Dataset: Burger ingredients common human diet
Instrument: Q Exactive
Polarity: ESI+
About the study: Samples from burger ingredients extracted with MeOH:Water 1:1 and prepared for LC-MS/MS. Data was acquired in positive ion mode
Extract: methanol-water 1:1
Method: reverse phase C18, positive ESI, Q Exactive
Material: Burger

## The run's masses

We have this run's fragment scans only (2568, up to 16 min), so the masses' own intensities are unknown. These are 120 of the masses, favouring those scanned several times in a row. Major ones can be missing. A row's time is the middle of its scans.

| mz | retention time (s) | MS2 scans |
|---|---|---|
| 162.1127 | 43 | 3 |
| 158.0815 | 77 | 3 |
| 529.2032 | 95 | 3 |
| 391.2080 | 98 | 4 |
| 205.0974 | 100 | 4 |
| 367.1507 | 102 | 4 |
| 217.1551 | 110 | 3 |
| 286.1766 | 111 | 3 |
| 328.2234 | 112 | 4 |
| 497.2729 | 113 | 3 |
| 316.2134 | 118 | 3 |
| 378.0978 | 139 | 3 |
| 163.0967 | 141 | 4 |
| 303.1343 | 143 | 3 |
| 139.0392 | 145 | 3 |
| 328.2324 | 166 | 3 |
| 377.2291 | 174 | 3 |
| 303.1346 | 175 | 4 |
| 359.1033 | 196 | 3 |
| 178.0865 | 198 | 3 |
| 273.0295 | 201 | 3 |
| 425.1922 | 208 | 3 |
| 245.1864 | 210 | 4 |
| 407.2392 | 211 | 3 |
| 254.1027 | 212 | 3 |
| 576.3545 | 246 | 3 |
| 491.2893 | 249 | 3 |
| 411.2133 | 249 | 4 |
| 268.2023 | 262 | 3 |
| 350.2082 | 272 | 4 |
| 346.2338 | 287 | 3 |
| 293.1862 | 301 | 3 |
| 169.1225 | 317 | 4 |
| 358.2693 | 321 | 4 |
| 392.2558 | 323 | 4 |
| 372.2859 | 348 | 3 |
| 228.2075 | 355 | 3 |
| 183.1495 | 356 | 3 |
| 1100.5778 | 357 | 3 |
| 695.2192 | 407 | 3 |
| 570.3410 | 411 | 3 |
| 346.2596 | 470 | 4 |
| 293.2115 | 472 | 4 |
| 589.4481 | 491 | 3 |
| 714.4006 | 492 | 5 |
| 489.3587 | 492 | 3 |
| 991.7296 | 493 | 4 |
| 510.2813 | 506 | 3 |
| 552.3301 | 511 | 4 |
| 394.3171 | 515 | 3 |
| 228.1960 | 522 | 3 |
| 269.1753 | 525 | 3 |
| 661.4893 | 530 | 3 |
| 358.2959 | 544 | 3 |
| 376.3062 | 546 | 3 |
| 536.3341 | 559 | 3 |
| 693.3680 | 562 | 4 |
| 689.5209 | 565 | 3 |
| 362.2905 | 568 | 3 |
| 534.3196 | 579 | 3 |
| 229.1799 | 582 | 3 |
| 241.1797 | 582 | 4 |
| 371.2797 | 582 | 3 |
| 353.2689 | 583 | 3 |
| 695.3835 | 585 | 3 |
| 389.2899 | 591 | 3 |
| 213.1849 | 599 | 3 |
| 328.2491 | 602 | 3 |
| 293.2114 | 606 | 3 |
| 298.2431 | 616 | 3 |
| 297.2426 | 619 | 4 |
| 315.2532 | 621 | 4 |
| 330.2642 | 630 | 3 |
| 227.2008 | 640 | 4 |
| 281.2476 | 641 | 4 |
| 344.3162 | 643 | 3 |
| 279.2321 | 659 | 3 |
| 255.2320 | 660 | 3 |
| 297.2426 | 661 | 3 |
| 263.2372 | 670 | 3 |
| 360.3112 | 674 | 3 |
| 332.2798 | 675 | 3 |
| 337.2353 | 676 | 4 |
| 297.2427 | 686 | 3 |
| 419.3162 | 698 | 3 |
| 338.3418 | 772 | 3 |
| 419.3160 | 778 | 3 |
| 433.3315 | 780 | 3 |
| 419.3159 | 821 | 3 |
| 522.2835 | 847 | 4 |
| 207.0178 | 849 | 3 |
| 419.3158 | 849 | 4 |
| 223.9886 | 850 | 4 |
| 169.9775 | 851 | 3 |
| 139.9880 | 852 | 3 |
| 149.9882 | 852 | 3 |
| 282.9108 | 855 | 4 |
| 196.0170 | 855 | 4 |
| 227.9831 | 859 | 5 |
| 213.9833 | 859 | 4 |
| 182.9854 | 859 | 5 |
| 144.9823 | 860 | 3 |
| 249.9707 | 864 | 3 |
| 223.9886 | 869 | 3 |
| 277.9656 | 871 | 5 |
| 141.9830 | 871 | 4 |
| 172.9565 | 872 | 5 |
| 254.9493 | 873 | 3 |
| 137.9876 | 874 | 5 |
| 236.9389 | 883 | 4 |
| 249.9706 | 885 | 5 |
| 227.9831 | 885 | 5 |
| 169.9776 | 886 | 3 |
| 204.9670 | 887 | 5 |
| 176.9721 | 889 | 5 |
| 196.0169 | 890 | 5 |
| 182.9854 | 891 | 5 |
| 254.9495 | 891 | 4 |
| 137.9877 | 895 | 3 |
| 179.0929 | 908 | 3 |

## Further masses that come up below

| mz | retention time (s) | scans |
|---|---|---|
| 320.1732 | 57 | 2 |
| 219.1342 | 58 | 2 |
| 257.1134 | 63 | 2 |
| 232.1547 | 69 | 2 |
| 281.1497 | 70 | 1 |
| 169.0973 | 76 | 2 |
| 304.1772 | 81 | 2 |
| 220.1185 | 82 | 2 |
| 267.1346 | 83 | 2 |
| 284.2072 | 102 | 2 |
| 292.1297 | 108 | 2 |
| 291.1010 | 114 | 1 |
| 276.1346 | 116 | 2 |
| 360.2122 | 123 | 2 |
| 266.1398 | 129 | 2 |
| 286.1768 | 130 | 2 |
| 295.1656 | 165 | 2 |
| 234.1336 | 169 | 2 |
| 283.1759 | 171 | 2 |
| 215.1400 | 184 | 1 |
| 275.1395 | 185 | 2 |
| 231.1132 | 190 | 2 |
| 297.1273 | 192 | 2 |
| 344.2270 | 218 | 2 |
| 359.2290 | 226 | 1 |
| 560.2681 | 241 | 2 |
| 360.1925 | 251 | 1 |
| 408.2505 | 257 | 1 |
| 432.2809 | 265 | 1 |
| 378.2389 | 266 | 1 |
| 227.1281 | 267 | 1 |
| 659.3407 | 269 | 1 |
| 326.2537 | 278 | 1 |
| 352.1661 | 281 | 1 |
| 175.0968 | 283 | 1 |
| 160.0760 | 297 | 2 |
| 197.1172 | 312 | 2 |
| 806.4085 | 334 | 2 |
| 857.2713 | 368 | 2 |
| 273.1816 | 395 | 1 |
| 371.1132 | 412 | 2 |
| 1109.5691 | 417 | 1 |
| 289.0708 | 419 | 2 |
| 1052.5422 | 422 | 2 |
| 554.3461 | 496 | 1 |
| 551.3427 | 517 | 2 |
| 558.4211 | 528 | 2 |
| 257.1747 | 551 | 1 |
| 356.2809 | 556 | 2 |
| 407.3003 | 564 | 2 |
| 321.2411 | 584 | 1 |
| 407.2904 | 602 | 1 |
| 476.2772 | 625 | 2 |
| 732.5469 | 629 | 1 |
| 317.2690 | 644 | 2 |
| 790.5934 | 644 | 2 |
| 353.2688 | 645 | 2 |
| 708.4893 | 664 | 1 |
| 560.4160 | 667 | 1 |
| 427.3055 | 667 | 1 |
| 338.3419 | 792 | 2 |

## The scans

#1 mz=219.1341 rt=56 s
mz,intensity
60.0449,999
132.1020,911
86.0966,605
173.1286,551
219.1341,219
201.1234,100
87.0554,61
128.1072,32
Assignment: C9H18N2O4, seen as [M+H]+. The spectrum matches Serylleucine, CC(C)CC(NC(=O)C(N)CO)C(=O)O (MSI level 2). No standard was run, so an isomer is possible.
Annotated peaks: 60.0449 C2H6NO+; 86.0966 C5H12N+; 87.0554 C3H7N2O+; 128.1072 C7H14NO+ (loss of C2H5NO3); 132.1020 C6H14NO2+ (loss of C3H5NO2); 173.1286 C8H17N2O2+ (loss of CH2O2); 201.1234 C9H17N2O3+ (loss of H2O); 219.1341 C9H19N2O4+ (precursor)

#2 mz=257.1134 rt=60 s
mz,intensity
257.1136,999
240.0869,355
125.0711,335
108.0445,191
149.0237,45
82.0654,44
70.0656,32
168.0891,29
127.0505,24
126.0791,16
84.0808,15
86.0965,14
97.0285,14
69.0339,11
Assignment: [M+H]+ of C11H16N2O5; best candidate, uncertain: 1-(beta-Ribofuranosyl)-1,4-dihydronicotinamide, NC(=O)C1=CN(C2OC(CO)C(O)C2O)C=CC1. (p = 0.58).
Annotated peaks: 70.0656 C4H8N+; 82.0654 C5H8N+; 84.0808 C5H10N+; 86.0965 C5H12N+; 108.0445 C6H6NO+; 125.0711 C6H9N2O+; 127.0505 C5H7N2O2+; 149.0237 C8H5O3+; 240.0869 C11H14NO5+ (loss of NH3); 257.1136 C11H17N2O5+ (precursor)
Possible structures for C11H16N2O5 [M+H]+ (probability): 1-(beta-Ribofuranosyl)-1,4-dihydronicotinamide, NC(=O)C1=CN(C2OC(CO)C(O)C2O)C=CC1, p=0.58; NC(=O)C1=CN(C2(O)COC(CO)C2O)C=CC1, p=0.03; not listed, p=0.39

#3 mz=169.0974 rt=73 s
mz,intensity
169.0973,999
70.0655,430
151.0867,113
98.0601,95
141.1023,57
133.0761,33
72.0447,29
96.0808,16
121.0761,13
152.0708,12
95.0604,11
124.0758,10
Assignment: [M+H]+ of C8H12N2O2, probably Cyclo(-Ala-Pro), CC1N=C(O)C2CCCN2C1=O. (p = 0.70). Class: Carboxylic acids and derivatives.
Annotated peaks: 70.0655 C4H8N+ pyrrolinium (proline/pyrrolidine immonium); 72.0447 C3H6NO+ (loss of C5H7NO); 98.0601 C5H8NO+ (loss of C3H5NO); 133.0761 C8H9N2+ (loss of 2 H2O); 141.1023 C7H13N2O+ (loss of CO); 151.0867 C8H11N2O+ (loss of H2O); 169.0973 C8H13N2O2+ (precursor)
Possible structures for C8H12N2O2 [M+H]+ (probability): Cyclo(-Ala-Pro), CC1N=C(O)C2CCCN2C1=O, p=0.70; not listed, p=0.30

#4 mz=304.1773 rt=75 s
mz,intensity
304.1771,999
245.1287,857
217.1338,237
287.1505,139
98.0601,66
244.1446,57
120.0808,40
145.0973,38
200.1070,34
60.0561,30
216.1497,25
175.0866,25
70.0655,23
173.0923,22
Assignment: Tentatively N=C(N)NCCCC1NC(=O)C(Cc2ccccc2)NC1=O or a related isomer (C15H21N5O2, [M+H]+). (p = 0.56). Class: Carboxylic acids and derivatives.
Annotated peaks: 98.0601 C5H8NO+; 120.0808 C8H10N+; 145.0973 C6H13N2O2+; 217.1338 C13H17N2O+ (loss of C2H5N3O); 244.1446 C14H18N3O+ (loss of CH4N2O); 245.1287 C14H17N2O2+ (loss of CH5N3); 287.1505 C15H19N4O2+ (loss of NH3); 304.1771 C15H22N5O2+ (precursor)

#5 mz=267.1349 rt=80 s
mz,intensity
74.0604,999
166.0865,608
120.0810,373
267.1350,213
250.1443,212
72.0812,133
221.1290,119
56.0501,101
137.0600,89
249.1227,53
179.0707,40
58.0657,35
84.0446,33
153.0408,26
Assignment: Level 2: H-Thr-Phe-OH | C13H18N2O4 | [M+H]+ | CC(O)C(N)C(=O)NC(Cc1ccccc1)C(=O)O Stereochemistry is not determined.
Annotated peaks: 56.0501 C3H6N+; 58.0657 C3H8N+; 72.0812 C4H10N+; 74.0604 C3H8NO+; 84.0446 C4H6NO+; 120.0810 C8H10N+ phenylalanine immonium; 137.0600 C8H9O2+; 166.0865 C9H12NO2+ (piece *NC(Cc1ccccc1)C(=O)O); 221.1290 C12H17N2O2+ (loss of CH2O2); 249.1227 C13H17N2O3+ (loss of H2O); 267.1350 C13H19N2O4+ (precursor)

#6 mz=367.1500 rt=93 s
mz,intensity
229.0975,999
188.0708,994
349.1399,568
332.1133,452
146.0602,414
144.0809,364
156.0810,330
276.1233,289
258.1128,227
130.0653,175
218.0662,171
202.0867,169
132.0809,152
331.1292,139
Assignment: C17H22N2O7, [M+H]+: 1-beta-D-Glucopyranosyl-L-tryptophan or an isomer (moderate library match). C(=O)(O)C(N)Cc1cn(C2OC(CO)C(O)C(O)C2O)c2ccccc12.
Annotated peaks: 130.0653 C9H8N+; 132.0809 C9H10N+; 144.0809 C10H10N+; 146.0602 C9H8NO+; 156.0810 C11H10N+; 188.0708 C11H10NO2+; 202.0867 C12H12NO2+; 218.0662 C8H12NO6+; 229.0975 C13H13N2O2+; 258.1128 C15H16NO3+; 276.1233 C15H18NO4+ (loss of C2H5NO3); 332.1133 C17H18NO6+ (loss of H2O + NH3)

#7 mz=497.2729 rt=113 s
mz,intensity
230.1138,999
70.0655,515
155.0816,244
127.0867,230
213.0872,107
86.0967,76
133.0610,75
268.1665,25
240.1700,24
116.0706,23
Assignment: Tentatively CCC(C)C(NC(=O)C1CCCN1C(=O)CN)C(=O)N1CCCC1C(=O)NC(CC(N)=O)C(=O)O or a related isomer (C22H36N6O7, [M+H]+). (p = 0.52). Class: Polypeptides.
Annotated peaks: 70.0655 C4H8N+; 86.0967 C5H12N+; 127.0867 C6H11N2O+; 133.0610 C4H9N2O3+; 155.0816 C7H11N2O2+; 213.0872 C9H13N2O4+; 230.1138 C9H16N3O4+
Possible structures for C22H36N6O7 [M+H]+ (probability): CCC(C)C(NC(=O)C1CCCN1C(=O)CN)C(=O)N1CCCC1C(=O)NC(CC(N)=O)C(=O)O, p=0.20; CC(C)CC(NC(=O)C1CCCN1C(=O)CN)C(=O)N1CCCC1C(=O)NC(CC(N)=O)C(=O)O (in silico), p=0.06; not listed, p=0.74

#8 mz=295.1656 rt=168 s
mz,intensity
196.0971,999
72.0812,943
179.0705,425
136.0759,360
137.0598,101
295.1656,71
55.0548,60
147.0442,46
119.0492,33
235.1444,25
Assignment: Tentatively COC(=O)C(Cc1ccc(O)cc1)NC(=O)C(N)C(C)C or a related isomer (C15H22N2O4, [M+H]+). (p = 0.54). Class: Carboxylic acids and derivatives.
Annotated peaks: 55.0548 C4H7+; 72.0812 C4H10N+; 136.0759 C8H10NO+; 137.0598 C8H9O2+; 147.0442 C9H7O2+; 179.0705 C10H11O3+; 196.0971 C10H14NO3+ (loss of C5H9NO); 295.1656 C15H23N2O4+ (precursor)

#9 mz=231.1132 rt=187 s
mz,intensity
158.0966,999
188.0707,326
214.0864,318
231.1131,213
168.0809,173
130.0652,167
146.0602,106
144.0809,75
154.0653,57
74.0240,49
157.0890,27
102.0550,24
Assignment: Putatively Tetrahydroharman-3-carboxylic acid (C13H14N2O2, [M+H]+): CC1NC(C(=O)O)Cc2c1[nH]c1ccccc21.
Annotated peaks: 74.0240 C2H4NO2+; 102.0550 C4H8NO2+; 130.0652 C9H8N+ indolylmethyl (quinolinium); 144.0809 C10H10N+ (loss of C3H5NO2); 146.0602 C9H8NO+ (loss of C4H7NO); 154.0653 C11H8N+ (loss of C2H7NO2); 158.0966 C11H12N+ (loss of C2H3NO2); 168.0809 C12H10N+ (loss of CH5NO2); 188.0707 C11H10NO2+ (loss of C2H5N); 214.0864 C13H12NO2+ (loss of NH3); 231.1131 C13H15N2O2+ (precursor)

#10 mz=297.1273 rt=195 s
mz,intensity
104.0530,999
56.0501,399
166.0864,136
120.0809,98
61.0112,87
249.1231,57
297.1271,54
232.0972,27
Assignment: Level 2: H-Met-Phe-OH | C14H20N2O3S | [M+H]+ | CSCCC(N)C(=O)NC(Cc1ccccc1)C(=O)O Regioisomers cannot be ruled out by MS2.
Annotated peaks: 56.0501 C3H6N+; 61.0112 C2H5S+; 104.0530 C4H10NS+ (piece *C(N)CCSC); 120.0809 C8H10N+ phenylalanine immonium; 166.0864 C9H12NO2+ (piece *NC(Cc1ccccc1)C(=O)O); 232.0972 C13H14NO3+; 249.1231 C13H17N2O3+ (loss of CH4S); 297.1271 C14H21N2O3S+ (precursor)

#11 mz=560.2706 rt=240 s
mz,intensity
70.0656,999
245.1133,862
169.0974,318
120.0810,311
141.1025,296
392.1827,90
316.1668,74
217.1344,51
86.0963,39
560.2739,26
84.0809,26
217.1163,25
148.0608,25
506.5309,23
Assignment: Likely CC(N)C(=O)N1CCCC1C(=O)NC(Cc1ccccc1)C(=O)N1CCCC1C(=O)NC(CCC(=O)O)C(=O)O or a close isomer (C27H37N5O8, [M+H]+). (p = 0.77). Class: Polypeptides.
Annotated peaks: 70.0656 C4H8N+; 120.0810 C8H10N+; 141.1025 C7H13N2O+; 169.0974 C8H13N2O2+; 217.1344 C13H17N2O+; 245.1133 C10H17N2O5+; 316.1668 C17H22N3O3+; 392.1827 C19H26N3O6+; 560.2739 C27H38N5O8+ (precursor)

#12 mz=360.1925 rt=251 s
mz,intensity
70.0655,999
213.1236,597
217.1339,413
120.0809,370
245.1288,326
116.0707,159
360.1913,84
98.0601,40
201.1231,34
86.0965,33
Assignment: Likely Phe-Pro-Pro, NC(Cc1ccccc1)C(=O)N1CCCC1C(=O)N1CCCC1C(=O)O or a close isomer (C19H25N3O4, [M+H]+). (p = 0.74). Class: Polypeptides.
Annotated peaks: 70.0655 C4H8N+; 116.0707 C5H10NO2+; 120.0809 C8H10N+; 213.1236 C10H17N2O3+; 217.1339 C13H17N2O+; 245.1288 C14H17N2O2+; 360.1913 C19H26N3O4+ (precursor)

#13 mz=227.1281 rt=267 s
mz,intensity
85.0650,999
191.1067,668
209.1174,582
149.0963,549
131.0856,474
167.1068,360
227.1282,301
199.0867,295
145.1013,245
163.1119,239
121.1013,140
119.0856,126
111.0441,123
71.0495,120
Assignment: Level 3: C12H18O4 | [M+H]+ | 12-hydroxyjasmonic acid or isomer | O=C(O)CC1CCC(=O)C1CC=CCCO.
Annotated peaks: 71.0495 C4H7O+; 85.0650 C5H9O+; 111.0441 C6H7O2+; 119.0856 C9H11+; 131.0856 C10H11+; 145.1013 C11H13+; 149.0963 C10H13O+ (loss of C2H6O3); 163.1119 C11H15O+ (loss of CH2O2 + H2O); 167.1068 C10H15O2+ (loss of C2H4O2); 191.1067 C12H15O2+ (loss of 2 H2O); 209.1174 C12H17O3+ (loss of H2O); 227.1282 C12H19O4+ (precursor)

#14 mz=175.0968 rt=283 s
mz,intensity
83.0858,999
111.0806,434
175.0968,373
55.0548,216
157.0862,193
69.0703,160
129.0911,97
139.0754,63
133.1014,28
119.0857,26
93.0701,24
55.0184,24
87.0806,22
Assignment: Suberic acid, C8H14O4, [M+H]+, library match (level 2). SMILES O=C(O)CCCCCCC(=O)O Lipid shorthand: FA 8:1;O2.
Annotated peaks: 55.0184 C3H3O+; 55.0548 C4H7+; 69.0703 C5H9+; 83.0858 C6H11+ (loss of C2H4O4); 87.0806 C5H11O+ (loss of C3H4O3); 93.0701 C7H9+; 111.0806 C7H11O+ (loss of CH2O2 + H2O); 129.0911 C7H13O2+ (loss of CH2O2); 139.0754 C8H11O2+ (loss of 2 H2O); 157.0862 C8H13O3+ (loss of H2O); 175.0968 C8H15O4+ (precursor)

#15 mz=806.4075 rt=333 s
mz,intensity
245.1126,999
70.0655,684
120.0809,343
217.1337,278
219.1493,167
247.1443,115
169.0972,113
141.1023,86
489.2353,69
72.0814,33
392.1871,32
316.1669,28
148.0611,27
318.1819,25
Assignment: Likely CC(NC(=O)C(NC(=O)C(N)Cc1ccccc1)C(C)C)C(=O)N1CCCC1C(=O)NC(Cc1ccccc1)C(=O)N1CCCC1C(=O)NC(CCC(=O)O)C(=O)O or a close isomer (C41H55N7O10, [M+H]+). (p = 0.74). Class: Carboxylic acids and derivatives.
Annotated peaks: 70.0655 C4H8N+; 120.0809 C8H10N+; 141.1023 C7H13N2O+; 169.0972 C8H13N2O2+; 217.1337 C13H17N2O+; 219.1493 C13H19N2O+; 245.1126 C10H17N2O5+; 247.1443 C14H19N2O2+; 489.2353 C24H33N4O7+

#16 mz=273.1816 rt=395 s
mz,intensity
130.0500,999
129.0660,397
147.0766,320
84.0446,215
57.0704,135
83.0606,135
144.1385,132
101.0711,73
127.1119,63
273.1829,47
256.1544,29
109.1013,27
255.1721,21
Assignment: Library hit: CCCCCCCC(=O)NC(CCC(N)=O)C(=O)O; C13H24N2O4; [M+H]+.
Annotated peaks: 57.0704 C4H9+ (piece *CCCC); 83.0606 C4H7N2+; 84.0446 C4H6NO+; 101.0711 C4H9N2O+; 109.1013 C8H13+; 127.1119 C8H15O+ (piece *C(=O)CCCCCCC); 129.0660 C5H9N2O2+; 130.0500 C5H8NO3+ (piece *C(CCC(N)=O)C(=O)O); 144.1385 C8H18NO+ (piece *NC(=O)CCCCCCC); 147.0766 C5H11N2O3+ (piece *NC(CCC(N)=O)C(=O)O); 256.1544 C13H22NO4+ (loss of NH3); 273.1829 C13H25N2O4+ (precursor)

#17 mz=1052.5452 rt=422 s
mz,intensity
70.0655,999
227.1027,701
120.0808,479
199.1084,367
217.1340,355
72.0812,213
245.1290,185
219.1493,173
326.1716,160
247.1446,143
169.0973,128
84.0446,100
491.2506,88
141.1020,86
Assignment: Tentatively CC(NC(=O)C(NC(=O)C(N)Cc1ccccc1)C(C)C)C(=O)N1CCCC1C(=O)NC(Cc1ccccc1)C(=O)N1CCCC1C(=O)NC(CCC(=O)O)C(=O)NC(C(=O)NC(Cc1ccccc1)C(=O)O)C(C)C or a related isomer (C55H73N9O12, [M+H]+). (p = 0.63). Class: Carboxylic acids and derivatives.
Annotated peaks: 70.0655 C4H8N+; 72.0812 C4H10N+; 84.0446 C4H6NO+; 120.0808 C8H10N+; 141.1020 C7H13N2O+; 169.0973 C8H13N2O2+; 199.1084 C9H15N2O3+; 217.1340 C13H17N2O+; 219.1493 C13H19N2O+; 227.1027 C10H15N2O4+; 245.1290 C14H17N2O2+; 247.1446 C14H19N2O2+

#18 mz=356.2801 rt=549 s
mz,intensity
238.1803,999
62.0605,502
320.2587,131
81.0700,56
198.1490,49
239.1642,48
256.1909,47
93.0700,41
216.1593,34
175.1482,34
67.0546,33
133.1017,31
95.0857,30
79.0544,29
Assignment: A weak lead: NAE 18:2;O2, C20H37NO4, [M+H]+. (p = 0.69).
Annotated peaks: 62.0605 C2H8NO+; 81.0700 C6H9+; 93.0700 C7H9+; 198.1490 C11H20NO2+; 238.1803 C14H24NO2+; 239.1642 C14H23O3+; 256.1909 C14H26NO3+; 320.2587 C20H34NO2+ (loss of 2 H2O)

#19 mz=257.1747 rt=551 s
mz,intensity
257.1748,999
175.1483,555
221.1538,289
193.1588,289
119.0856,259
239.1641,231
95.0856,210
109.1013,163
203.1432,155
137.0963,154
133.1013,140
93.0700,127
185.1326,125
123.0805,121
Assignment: A weak lead: FA 14:2;O2, C14H24O4, [M+H]+. (p = 0.66).
Annotated peaks: 93.0700 C7H9+; 95.0856 C7H11+; 109.1013 C8H13+; 119.0856 C9H11+; 123.0805 C8H11O+; 133.1013 C10H13+; 137.0963 C9H13O+; 175.1483 C13H19+; 185.1326 C14H17+; 193.1588 C13H21O+ (loss of CH2O2 + H2O); 203.1432 C14H19O+ (loss of 3 H2O); 221.1538 C14H21O2+ (loss of 2 H2O); 239.1641 C14H23O3+ (loss of H2O); 257.1748 C14H25O4+ (precursor)

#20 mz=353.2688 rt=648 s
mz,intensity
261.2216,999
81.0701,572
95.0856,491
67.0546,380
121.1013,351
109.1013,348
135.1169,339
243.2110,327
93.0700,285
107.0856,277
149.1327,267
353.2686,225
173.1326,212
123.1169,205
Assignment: A weak lead: MG 18:3, C21H36O4, [M+H]+. (p = 0.57).
Annotated peaks: 67.0546 C5H7+; 81.0701 C6H9+; 93.0700 C7H9+; 95.0856 C7H11+; 107.0856 C8H11+; 109.1013 C8H13+; 121.1013 C9H13+; 123.1169 C9H15+; 135.1169 C10H15+; 149.1327 C11H17+; 173.1326 C13H17+; 243.2110 C18H27+; 261.2216 C18H29O+ (loss of C3H8O3); 353.2686 C21H37O4+ (precursor)

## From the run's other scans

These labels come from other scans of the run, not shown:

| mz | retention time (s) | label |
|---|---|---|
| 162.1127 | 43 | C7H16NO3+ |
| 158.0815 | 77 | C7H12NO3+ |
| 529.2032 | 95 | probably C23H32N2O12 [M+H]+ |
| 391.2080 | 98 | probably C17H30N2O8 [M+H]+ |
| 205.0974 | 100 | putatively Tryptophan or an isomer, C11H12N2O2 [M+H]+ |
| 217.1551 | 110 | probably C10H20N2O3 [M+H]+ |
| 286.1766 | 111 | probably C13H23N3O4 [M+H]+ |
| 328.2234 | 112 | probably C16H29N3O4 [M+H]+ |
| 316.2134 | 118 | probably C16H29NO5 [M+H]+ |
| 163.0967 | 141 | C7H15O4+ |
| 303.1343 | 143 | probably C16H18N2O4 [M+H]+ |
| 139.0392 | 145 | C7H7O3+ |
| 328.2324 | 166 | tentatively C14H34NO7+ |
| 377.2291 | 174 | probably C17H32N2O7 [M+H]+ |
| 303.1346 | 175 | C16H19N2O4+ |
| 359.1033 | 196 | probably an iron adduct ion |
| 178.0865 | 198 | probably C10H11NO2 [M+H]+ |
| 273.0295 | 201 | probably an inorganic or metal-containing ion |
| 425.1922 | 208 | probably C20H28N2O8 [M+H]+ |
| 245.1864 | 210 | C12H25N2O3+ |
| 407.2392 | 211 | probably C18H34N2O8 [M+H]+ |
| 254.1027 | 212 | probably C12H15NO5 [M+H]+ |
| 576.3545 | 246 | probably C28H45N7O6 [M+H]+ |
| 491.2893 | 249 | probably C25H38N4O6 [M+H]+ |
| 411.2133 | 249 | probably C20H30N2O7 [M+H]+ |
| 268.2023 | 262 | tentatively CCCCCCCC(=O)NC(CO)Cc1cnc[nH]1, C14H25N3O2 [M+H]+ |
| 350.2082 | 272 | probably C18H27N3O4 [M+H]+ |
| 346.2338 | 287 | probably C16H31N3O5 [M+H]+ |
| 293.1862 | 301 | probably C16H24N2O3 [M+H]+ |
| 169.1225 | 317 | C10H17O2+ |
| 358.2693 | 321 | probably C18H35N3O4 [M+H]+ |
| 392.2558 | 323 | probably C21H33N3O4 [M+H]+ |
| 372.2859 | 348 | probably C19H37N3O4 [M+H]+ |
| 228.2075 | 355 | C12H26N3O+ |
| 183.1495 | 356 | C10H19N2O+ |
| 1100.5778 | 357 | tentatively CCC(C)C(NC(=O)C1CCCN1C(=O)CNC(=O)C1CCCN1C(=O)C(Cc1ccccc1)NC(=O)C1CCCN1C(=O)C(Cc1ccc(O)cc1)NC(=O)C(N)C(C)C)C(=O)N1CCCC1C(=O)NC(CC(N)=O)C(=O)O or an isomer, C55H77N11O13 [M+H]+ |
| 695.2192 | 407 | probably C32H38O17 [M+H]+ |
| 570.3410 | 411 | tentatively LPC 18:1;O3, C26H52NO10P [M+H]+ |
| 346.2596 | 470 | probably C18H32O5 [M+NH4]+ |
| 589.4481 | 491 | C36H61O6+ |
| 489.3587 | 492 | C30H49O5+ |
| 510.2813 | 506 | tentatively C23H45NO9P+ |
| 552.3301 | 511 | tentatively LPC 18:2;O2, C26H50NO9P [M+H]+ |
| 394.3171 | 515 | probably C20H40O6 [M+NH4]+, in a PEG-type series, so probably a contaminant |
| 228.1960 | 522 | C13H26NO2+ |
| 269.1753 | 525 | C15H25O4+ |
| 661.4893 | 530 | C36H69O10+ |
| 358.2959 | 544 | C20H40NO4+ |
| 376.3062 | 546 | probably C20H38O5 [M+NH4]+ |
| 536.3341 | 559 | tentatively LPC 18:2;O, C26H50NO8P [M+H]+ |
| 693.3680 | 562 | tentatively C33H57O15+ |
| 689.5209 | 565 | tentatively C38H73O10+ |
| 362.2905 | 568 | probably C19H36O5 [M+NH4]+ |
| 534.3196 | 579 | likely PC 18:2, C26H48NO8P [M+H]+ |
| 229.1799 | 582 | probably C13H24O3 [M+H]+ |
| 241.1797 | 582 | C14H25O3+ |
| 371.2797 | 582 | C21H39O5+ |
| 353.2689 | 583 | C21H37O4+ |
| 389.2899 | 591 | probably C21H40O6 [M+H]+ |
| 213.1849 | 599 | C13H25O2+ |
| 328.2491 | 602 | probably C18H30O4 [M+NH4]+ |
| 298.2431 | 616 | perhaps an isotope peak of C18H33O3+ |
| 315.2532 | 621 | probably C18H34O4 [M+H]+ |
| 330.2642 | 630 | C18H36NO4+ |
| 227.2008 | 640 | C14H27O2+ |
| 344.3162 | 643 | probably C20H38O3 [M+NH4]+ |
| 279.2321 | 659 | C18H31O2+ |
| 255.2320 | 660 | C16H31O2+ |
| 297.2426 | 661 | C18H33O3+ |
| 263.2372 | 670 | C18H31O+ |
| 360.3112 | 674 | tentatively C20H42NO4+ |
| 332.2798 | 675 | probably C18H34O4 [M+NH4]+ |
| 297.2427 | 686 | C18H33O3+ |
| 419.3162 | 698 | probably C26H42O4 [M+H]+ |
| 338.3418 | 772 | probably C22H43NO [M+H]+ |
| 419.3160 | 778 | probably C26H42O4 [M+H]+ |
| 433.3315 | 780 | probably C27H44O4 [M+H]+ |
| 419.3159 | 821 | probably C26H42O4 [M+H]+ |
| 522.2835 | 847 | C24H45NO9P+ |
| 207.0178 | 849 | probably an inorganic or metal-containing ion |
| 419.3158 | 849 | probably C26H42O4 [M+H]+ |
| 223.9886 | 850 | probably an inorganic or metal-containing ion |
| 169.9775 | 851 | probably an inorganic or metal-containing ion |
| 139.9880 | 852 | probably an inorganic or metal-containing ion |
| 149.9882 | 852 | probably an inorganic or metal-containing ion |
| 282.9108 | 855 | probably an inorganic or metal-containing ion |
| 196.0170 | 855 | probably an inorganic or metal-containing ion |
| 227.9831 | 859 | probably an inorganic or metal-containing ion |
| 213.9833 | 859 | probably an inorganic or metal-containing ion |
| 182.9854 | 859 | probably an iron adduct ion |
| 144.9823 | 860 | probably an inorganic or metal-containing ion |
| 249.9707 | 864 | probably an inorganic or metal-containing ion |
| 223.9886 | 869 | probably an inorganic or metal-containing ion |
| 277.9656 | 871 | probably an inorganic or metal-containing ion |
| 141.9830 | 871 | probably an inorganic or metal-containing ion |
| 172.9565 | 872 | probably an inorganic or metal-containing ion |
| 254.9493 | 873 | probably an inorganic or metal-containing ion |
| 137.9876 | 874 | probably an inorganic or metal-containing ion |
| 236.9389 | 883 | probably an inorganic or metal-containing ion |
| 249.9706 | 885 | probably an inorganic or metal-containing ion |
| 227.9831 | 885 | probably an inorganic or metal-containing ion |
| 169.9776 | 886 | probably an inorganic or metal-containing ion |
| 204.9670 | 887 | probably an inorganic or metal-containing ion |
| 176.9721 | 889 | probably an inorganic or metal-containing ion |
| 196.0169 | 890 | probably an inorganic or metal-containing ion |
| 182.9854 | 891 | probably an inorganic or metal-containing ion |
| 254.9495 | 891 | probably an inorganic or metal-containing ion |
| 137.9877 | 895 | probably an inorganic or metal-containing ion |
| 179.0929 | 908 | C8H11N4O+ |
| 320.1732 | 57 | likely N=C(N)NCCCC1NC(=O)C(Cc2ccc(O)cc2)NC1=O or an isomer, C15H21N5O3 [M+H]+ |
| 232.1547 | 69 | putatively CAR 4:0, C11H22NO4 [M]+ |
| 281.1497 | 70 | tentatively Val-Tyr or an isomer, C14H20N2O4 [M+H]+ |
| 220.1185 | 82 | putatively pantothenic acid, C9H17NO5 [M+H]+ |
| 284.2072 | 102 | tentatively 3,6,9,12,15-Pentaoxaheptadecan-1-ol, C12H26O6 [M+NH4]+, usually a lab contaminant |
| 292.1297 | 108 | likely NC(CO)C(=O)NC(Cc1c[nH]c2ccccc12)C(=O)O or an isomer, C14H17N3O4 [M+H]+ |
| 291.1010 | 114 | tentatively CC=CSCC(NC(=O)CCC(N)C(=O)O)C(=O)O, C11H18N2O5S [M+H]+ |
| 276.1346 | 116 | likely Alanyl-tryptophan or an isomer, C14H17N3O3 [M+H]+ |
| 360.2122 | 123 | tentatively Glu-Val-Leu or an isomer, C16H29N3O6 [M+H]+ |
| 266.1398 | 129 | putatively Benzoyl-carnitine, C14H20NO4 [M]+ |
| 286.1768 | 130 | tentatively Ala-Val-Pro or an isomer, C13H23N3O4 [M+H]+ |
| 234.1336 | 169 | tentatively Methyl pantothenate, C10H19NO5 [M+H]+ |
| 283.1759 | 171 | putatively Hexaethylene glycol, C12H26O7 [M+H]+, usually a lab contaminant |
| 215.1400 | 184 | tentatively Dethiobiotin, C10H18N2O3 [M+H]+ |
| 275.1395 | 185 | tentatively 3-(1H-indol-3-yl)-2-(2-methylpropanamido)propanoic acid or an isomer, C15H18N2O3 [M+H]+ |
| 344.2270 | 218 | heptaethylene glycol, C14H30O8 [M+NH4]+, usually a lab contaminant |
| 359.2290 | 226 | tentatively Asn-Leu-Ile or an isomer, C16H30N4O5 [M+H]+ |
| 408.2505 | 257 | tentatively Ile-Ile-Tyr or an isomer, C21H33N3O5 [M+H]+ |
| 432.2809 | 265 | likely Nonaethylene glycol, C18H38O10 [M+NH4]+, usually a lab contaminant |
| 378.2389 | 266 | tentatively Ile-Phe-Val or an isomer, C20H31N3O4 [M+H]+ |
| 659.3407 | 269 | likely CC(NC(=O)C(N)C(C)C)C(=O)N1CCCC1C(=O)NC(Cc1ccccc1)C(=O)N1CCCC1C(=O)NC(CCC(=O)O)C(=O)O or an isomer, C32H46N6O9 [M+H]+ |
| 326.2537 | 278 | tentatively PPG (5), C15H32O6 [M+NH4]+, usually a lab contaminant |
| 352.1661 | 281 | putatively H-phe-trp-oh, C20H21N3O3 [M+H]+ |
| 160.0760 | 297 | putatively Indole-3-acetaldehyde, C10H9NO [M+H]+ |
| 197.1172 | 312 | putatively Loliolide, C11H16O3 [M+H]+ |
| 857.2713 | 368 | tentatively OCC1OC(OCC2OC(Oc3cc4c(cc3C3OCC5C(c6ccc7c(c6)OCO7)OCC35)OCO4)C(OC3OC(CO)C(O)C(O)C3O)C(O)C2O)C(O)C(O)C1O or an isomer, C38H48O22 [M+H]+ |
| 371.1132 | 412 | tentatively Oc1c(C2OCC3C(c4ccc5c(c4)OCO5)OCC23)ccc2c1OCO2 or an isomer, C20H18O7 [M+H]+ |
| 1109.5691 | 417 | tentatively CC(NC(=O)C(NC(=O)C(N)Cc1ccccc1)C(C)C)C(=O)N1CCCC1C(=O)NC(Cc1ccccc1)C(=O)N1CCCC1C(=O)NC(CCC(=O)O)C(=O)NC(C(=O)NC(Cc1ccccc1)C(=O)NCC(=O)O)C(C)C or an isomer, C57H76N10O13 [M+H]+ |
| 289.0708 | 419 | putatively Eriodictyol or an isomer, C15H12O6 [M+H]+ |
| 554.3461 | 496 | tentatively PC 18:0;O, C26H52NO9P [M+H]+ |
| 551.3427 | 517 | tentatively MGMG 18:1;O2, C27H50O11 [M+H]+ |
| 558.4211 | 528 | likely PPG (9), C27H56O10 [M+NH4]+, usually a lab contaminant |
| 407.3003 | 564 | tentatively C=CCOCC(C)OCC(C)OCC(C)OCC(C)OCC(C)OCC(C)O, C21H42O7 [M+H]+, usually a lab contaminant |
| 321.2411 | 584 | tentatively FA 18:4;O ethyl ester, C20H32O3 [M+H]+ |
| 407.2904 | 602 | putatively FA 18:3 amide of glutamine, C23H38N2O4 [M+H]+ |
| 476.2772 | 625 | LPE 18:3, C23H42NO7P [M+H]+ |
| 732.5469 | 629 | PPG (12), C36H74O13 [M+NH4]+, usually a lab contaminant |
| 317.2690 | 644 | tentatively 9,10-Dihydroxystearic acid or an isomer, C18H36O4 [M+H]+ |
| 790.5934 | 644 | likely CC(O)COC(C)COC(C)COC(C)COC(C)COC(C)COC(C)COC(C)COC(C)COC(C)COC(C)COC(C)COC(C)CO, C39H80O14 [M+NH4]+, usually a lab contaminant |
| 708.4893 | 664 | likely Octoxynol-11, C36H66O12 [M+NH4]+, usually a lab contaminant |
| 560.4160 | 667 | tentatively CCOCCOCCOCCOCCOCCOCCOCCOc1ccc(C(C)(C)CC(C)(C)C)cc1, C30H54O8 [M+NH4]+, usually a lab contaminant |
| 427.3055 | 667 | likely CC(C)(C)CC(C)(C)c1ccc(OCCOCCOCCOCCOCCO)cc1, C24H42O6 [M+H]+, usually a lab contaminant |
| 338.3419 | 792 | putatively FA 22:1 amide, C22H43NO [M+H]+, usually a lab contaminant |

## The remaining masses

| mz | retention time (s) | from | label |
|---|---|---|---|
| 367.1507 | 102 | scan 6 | tentatively 1-beta-D-Glucopyranosyl-L-tryptophan or an isomer, C17H22N2O7 [M+H]+ |
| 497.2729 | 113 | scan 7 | tentatively CCC(C)C(NC(=O)C1CCCN1C(=O)CN)C(=O)N1CCCC1C(=O)NC(CC(N)=O)C(=O)O or an isomer, C22H36N6O7 [M+H]+ |
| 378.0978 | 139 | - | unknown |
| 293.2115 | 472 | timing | probably [M+H-2H2O]+ of the molecule that gives 346.2596 (C18H32O5) |
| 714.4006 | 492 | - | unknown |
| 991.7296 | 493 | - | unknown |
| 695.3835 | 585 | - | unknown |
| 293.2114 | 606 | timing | probably [M+H-H2O]+ of the molecule that gives 328.2491 (C18H30O4) |
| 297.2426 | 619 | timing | probably [M+H-H2O]+ of the molecule that gives 315.2532 (C18H34O4) |
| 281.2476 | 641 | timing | probably [M+H-2H2O]+ of the molecule that gives 317.2690 (tentatively 9,10-Dihydroxystearic acid or an isomer) |
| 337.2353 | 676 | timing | probably [M+Na]+ of the molecule that gives 332.2798 (C18H34O4) |
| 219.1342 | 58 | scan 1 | putatively Serylleucine or an isomer, C9H18N2O4 [M+H]+ |
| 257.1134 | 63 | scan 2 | tentatively 1-(beta-Ribofuranosyl)-1,4-dihydronicotinamide, C11H16N2O5 [M+H]+ |
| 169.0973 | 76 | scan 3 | likely Cyclo(-Ala-Pro), C8H12N2O2 [M+H]+ |
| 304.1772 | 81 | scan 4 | tentatively N=C(N)NCCCC1NC(=O)C(Cc2ccccc2)NC1=O or an isomer, C15H21N5O2 [M+H]+ |
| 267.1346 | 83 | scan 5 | putatively H-Thr-Phe-OH, C13H18N2O4 [M+H]+ |
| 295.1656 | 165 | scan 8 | tentatively COC(=O)C(Cc1ccc(O)cc1)NC(=O)C(N)C(C)C or an isomer, C15H22N2O4 [M+H]+ |
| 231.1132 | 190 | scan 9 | putatively Tetrahydroharman-3-carboxylic acid, C13H14N2O2 [M+H]+ |
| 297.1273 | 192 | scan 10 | putatively H-Met-Phe-OH, C14H20N2O3S [M+H]+ |
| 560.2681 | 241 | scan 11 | likely CC(N)C(=O)N1CCCC1C(=O)NC(Cc1ccccc1)C(=O)N1CCCC1C(=O)NC(CCC(=O)O)C(=O)O or an isomer, C27H37N5O8 [M+H]+ |
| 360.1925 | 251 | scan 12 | likely Phe-Pro-Pro or an isomer, C19H25N3O4 [M+H]+ |
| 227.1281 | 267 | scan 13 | tentatively 12-hydroxyjasmonic acid or an isomer, C12H18O4 [M+H]+ |
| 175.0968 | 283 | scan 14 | putatively Suberic acid, C8H14O4 [M+H]+ |
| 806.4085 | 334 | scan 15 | likely CC(NC(=O)C(NC(=O)C(N)Cc1ccccc1)C(C)C)C(=O)N1CCCC1C(=O)NC(Cc1ccccc1)C(=O)N1CCCC1C(=O)NC(CCC(=O)O)C(=O)O or an isomer, C41H55N7O10 [M+H]+ |
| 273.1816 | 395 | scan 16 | putatively CCCCCCCC(=O)NC(CCC(N)=O)C(=O)O, C13H24N2O4 [M+H]+ |
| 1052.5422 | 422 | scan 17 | tentatively CC(NC(=O)C(NC(=O)C(N)Cc1ccccc1)C(C)C)C(=O)N1CCCC1C(=O)NC(Cc1ccccc1)C(=O)N1CCCC1C(=O)NC(CCC(=O)O)C(=O)NC(C(=O)NC(Cc1ccccc1)C(=O)O)C(C)C or an isomer, C55H73N9O12 [M+H]+ |
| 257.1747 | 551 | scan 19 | tentatively FA 14:2;O2, C14H24O4 [M+H]+ |
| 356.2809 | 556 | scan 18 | tentatively NAE 18:2;O2, C20H37NO4 [M+H]+ |
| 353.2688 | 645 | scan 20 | tentatively MG 18:3, C21H36O4 [M+H]+ |

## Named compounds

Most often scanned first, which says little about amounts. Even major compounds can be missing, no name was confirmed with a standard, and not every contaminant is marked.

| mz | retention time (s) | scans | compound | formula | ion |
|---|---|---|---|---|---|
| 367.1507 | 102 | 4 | tentatively 1-beta-D-Glucopyranosyl-L-tryptophan or an isomer | C17H22N2O7 | [M+H]+ |
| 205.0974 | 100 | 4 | putatively Tryptophan or an isomer | C11H12N2O2 | [M+H]+ |
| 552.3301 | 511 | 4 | tentatively LPC 18:2;O2 | C26H50NO9P | [M+H]+ |
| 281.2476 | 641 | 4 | tentatively 9,10-Dihydroxystearic acid or an isomer | C18H36O4 | probably [M+H-2H2O]+ |
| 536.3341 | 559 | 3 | tentatively LPC 18:2;O | C26H50NO8P | [M+H]+ |
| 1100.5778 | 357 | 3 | tentatively CCC(C)C(NC(=O)C1CCCN1C(=O)CNC(=O)C1CCCN1C(=O)C(Cc1ccccc1)NC(=O)C1CCCN1C(=O)C(Cc1ccc(O)cc1)NC(=O)C(N)C(C)C)C(=O)N1CCCC1C(=O)NC(CC(N)=O)C(=O)O or an isomer | C55H77N11O13 | [M+H]+ |
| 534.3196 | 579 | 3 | likely PC 18:2 | C26H48NO8P | [M+H]+ |
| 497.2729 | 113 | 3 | tentatively CCC(C)C(NC(=O)C1CCCN1C(=O)CN)C(=O)N1CCCC1C(=O)NC(CC(N)=O)C(=O)O or an isomer | C22H36N6O7 | [M+H]+ |
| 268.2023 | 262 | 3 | tentatively CCCCCCCC(=O)NC(CO)Cc1cnc[nH]1 | C14H25N3O2 | [M+H]+ |
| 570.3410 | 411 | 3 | tentatively LPC 18:1;O3 | C26H52NO10P | [M+H]+ |
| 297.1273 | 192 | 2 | putatively H-Met-Phe-OH | C14H20N2O3S | [M+H]+ |
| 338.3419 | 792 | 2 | putatively FA 22:1 amide, usually a lab contaminant | C22H43NO | [M+H]+ |
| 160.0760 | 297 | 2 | putatively Indole-3-acetaldehyde | C10H9NO | [M+H]+ |
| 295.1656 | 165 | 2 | tentatively COC(=O)C(Cc1ccc(O)cc1)NC(=O)C(N)C(C)C or an isomer | C15H22N2O4 | [M+H]+ |
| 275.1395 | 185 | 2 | tentatively 3-(1H-indol-3-yl)-2-(2-methylpropanamido)propanoic acid or an isomer | C15H18N2O3 | [M+H]+ |
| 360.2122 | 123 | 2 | tentatively Glu-Val-Leu or an isomer | C16H29N3O6 | [M+H]+ |
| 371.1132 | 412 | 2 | tentatively Oc1c(C2OCC3C(c4ccc5c(c4)OCO5)OCC23)ccc2c1OCO2 or an isomer | C20H18O7 | [M+H]+ |
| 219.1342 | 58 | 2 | putatively Serylleucine or an isomer | C9H18N2O4 | [M+H]+ |
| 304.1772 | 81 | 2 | tentatively N=C(N)NCCCC1NC(=O)C(Cc2ccccc2)NC1=O or an isomer | C15H21N5O2 | [M+H]+ |
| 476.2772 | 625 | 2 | LPE 18:3 | C23H42NO7P | [M+H]+ |
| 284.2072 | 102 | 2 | tentatively 3,6,9,12,15-Pentaoxaheptadecan-1-ol, usually a lab contaminant | C12H26O6 | [M+NH4]+ |
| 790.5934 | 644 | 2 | likely CC(O)COC(C)COC(C)COC(C)COC(C)COC(C)COC(C)COC(C)COC(C)COC(C)COC(C)COC(C)COC(C)CO, usually a lab contaminant | C39H80O14 | [M+NH4]+ |
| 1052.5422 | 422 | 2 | tentatively CC(NC(=O)C(NC(=O)C(N)Cc1ccccc1)C(C)C)C(=O)N1CCCC1C(=O)NC(Cc1ccccc1)C(=O)N1CCCC1C(=O)NC(CCC(=O)O)C(=O)NC(C(=O)NC(Cc1ccccc1)C(=O)O)C(C)C or an isomer | C55H73N9O12 | [M+H]+ |
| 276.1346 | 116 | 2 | likely Alanyl-tryptophan or an isomer | C14H17N3O3 | [M+H]+ |
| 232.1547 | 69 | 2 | putatively CAR 4:0 | C11H22NO4 | [M]+ |
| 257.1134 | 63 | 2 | tentatively 1-(beta-Ribofuranosyl)-1,4-dihydronicotinamide | C11H16N2O5 | [M+H]+ |
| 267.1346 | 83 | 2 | putatively H-Thr-Phe-OH | C13H18N2O4 | [M+H]+ |
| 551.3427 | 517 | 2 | tentatively MGMG 18:1;O2 | C27H50O11 | [M+H]+ |
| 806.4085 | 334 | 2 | likely CC(NC(=O)C(NC(=O)C(N)Cc1ccccc1)C(C)C)C(=O)N1CCCC1C(=O)NC(Cc1ccccc1)C(=O)N1CCCC1C(=O)NC(CCC(=O)O)C(=O)O or an isomer | C41H55N7O10 | [M+H]+ |
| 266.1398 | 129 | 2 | putatively Benzoyl-carnitine | C14H20NO4 | [M]+ |
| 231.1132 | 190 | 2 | putatively Tetrahydroharman-3-carboxylic acid | C13H14N2O2 | [M+H]+ |
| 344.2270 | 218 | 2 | heptaethylene glycol, usually a lab contaminant | C14H30O8 | [M+NH4]+ |
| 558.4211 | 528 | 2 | likely PPG (9), usually a lab contaminant | C27H56O10 | [M+NH4]+ |
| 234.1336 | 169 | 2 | tentatively Methyl pantothenate | C10H19NO5 | [M+H]+ |
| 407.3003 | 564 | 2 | tentatively C=CCOCC(C)OCC(C)OCC(C)OCC(C)OCC(C)OCC(C)O, usually a lab contaminant | C21H42O7 | [M+H]+ |
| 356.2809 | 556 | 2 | tentatively NAE 18:2;O2 | C20H37NO4 | [M+H]+ |
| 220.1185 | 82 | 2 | putatively pantothenic acid | C9H17NO5 | [M+H]+ |
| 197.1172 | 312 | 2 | putatively Loliolide | C11H16O3 | [M+H]+ |
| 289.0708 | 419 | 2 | putatively Eriodictyol or an isomer | C15H12O6 | [M+H]+ |
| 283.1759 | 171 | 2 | putatively Hexaethylene glycol, usually a lab contaminant | C12H26O7 | [M+H]+ |
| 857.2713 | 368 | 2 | tentatively OCC1OC(OCC2OC(Oc3cc4c(cc3C3OCC5C(c6ccc7c(c6)OCO7)OCC35)OCO4)C(OC3OC(CO)C(O)C(O)C3O)C(O)C2O)C(O)C(O)C1O or an isomer | C38H48O22 | [M+H]+ |
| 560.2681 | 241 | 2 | likely CC(N)C(=O)N1CCCC1C(=O)NC(Cc1ccccc1)C(=O)N1CCCC1C(=O)NC(CCC(=O)O)C(=O)O or an isomer | C27H37N5O8 | [M+H]+ |
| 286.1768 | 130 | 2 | tentatively Ala-Val-Pro or an isomer | C13H23N3O4 | [M+H]+ |
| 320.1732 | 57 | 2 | likely N=C(N)NCCCC1NC(=O)C(Cc2ccc(O)cc2)NC1=O or an isomer | C15H21N5O3 | [M+H]+ |
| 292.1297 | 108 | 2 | likely NC(CO)C(=O)NC(Cc1c[nH]c2ccccc12)C(=O)O or an isomer | C14H17N3O4 | [M+H]+ |
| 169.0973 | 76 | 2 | likely Cyclo(-Ala-Pro) | C8H12N2O2 | [M+H]+ |
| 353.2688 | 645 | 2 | tentatively MG 18:3 | C21H36O4 | [M+H]+ |
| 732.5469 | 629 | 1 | PPG (12), usually a lab contaminant | C36H74O13 | [M+NH4]+ |
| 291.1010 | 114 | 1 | tentatively CC=CSCC(NC(=O)CCC(N)C(=O)O)C(=O)O | C11H18N2O5S | [M+H]+ |
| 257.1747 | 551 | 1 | tentatively FA 14:2;O2 | C14H24O4 | [M+H]+ |
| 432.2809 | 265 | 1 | likely Nonaethylene glycol, usually a lab contaminant | C18H38O10 | [M+NH4]+ |
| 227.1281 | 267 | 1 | tentatively 12-hydroxyjasmonic acid or an isomer | C12H18O4 | [M+H]+ |
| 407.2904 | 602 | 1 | putatively FA 18:3 amide of glutamine | C23H38N2O4 | [M+H]+ |
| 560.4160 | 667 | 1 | tentatively CCOCCOCCOCCOCCOCCOCCOCCOc1ccc(C(C)(C)CC(C)(C)C)cc1, usually a lab contaminant | C30H54O8 | [M+NH4]+ |
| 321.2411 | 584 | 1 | tentatively FA 18:4;O ethyl ester | C20H32O3 | [M+H]+ |
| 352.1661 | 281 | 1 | putatively H-phe-trp-oh | C20H21N3O3 | [M+H]+ |
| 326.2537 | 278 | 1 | tentatively PPG (5), usually a lab contaminant | C15H32O6 | [M+NH4]+ |
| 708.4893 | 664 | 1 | likely Octoxynol-11, usually a lab contaminant | C36H66O12 | [M+NH4]+ |
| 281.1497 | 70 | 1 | tentatively Val-Tyr or an isomer | C14H20N2O4 | [M+H]+ |
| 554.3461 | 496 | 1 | tentatively PC 18:0;O | C26H52NO9P | [M+H]+ |
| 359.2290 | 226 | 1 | tentatively Asn-Leu-Ile or an isomer | C16H30N4O5 | [M+H]+ |
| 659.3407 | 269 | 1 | likely CC(NC(=O)C(N)C(C)C)C(=O)N1CCCC1C(=O)NC(Cc1ccccc1)C(=O)N1CCCC1C(=O)NC(CCC(=O)O)C(=O)O or an isomer | C32H46N6O9 | [M+H]+ |
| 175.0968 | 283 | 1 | putatively Suberic acid | C8H14O4 | [M+H]+ |
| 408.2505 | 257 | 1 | tentatively Ile-Ile-Tyr or an isomer | C21H33N3O5 | [M+H]+ |
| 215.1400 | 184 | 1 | tentatively Dethiobiotin | C10H18N2O3 | [M+H]+ |
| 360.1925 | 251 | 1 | likely Phe-Pro-Pro or an isomer | C19H25N3O4 | [M+H]+ |
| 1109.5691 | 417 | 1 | tentatively CC(NC(=O)C(NC(=O)C(N)Cc1ccccc1)C(C)C)C(=O)N1CCCC1C(=O)NC(Cc1ccccc1)C(=O)N1CCCC1C(=O)NC(CCC(=O)O)C(=O)NC(C(=O)NC(Cc1ccccc1)C(=O)NCC(=O)O)C(C)C or an isomer | C57H76N10O13 | [M+H]+ |
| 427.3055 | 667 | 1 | likely CC(C)(C)CC(C)(C)c1ccc(OCCOCCOCCOCCOCCO)cc1, usually a lab contaminant | C24H42O6 | [M+H]+ |
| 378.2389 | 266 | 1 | tentatively Ile-Phe-Val or an isomer | C20H31N3O4 | [M+H]+ |
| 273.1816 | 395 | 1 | putatively CCCCCCCC(=O)NC(CCC(N)=O)C(=O)O | C13H24N2O4 | [M+H]+ |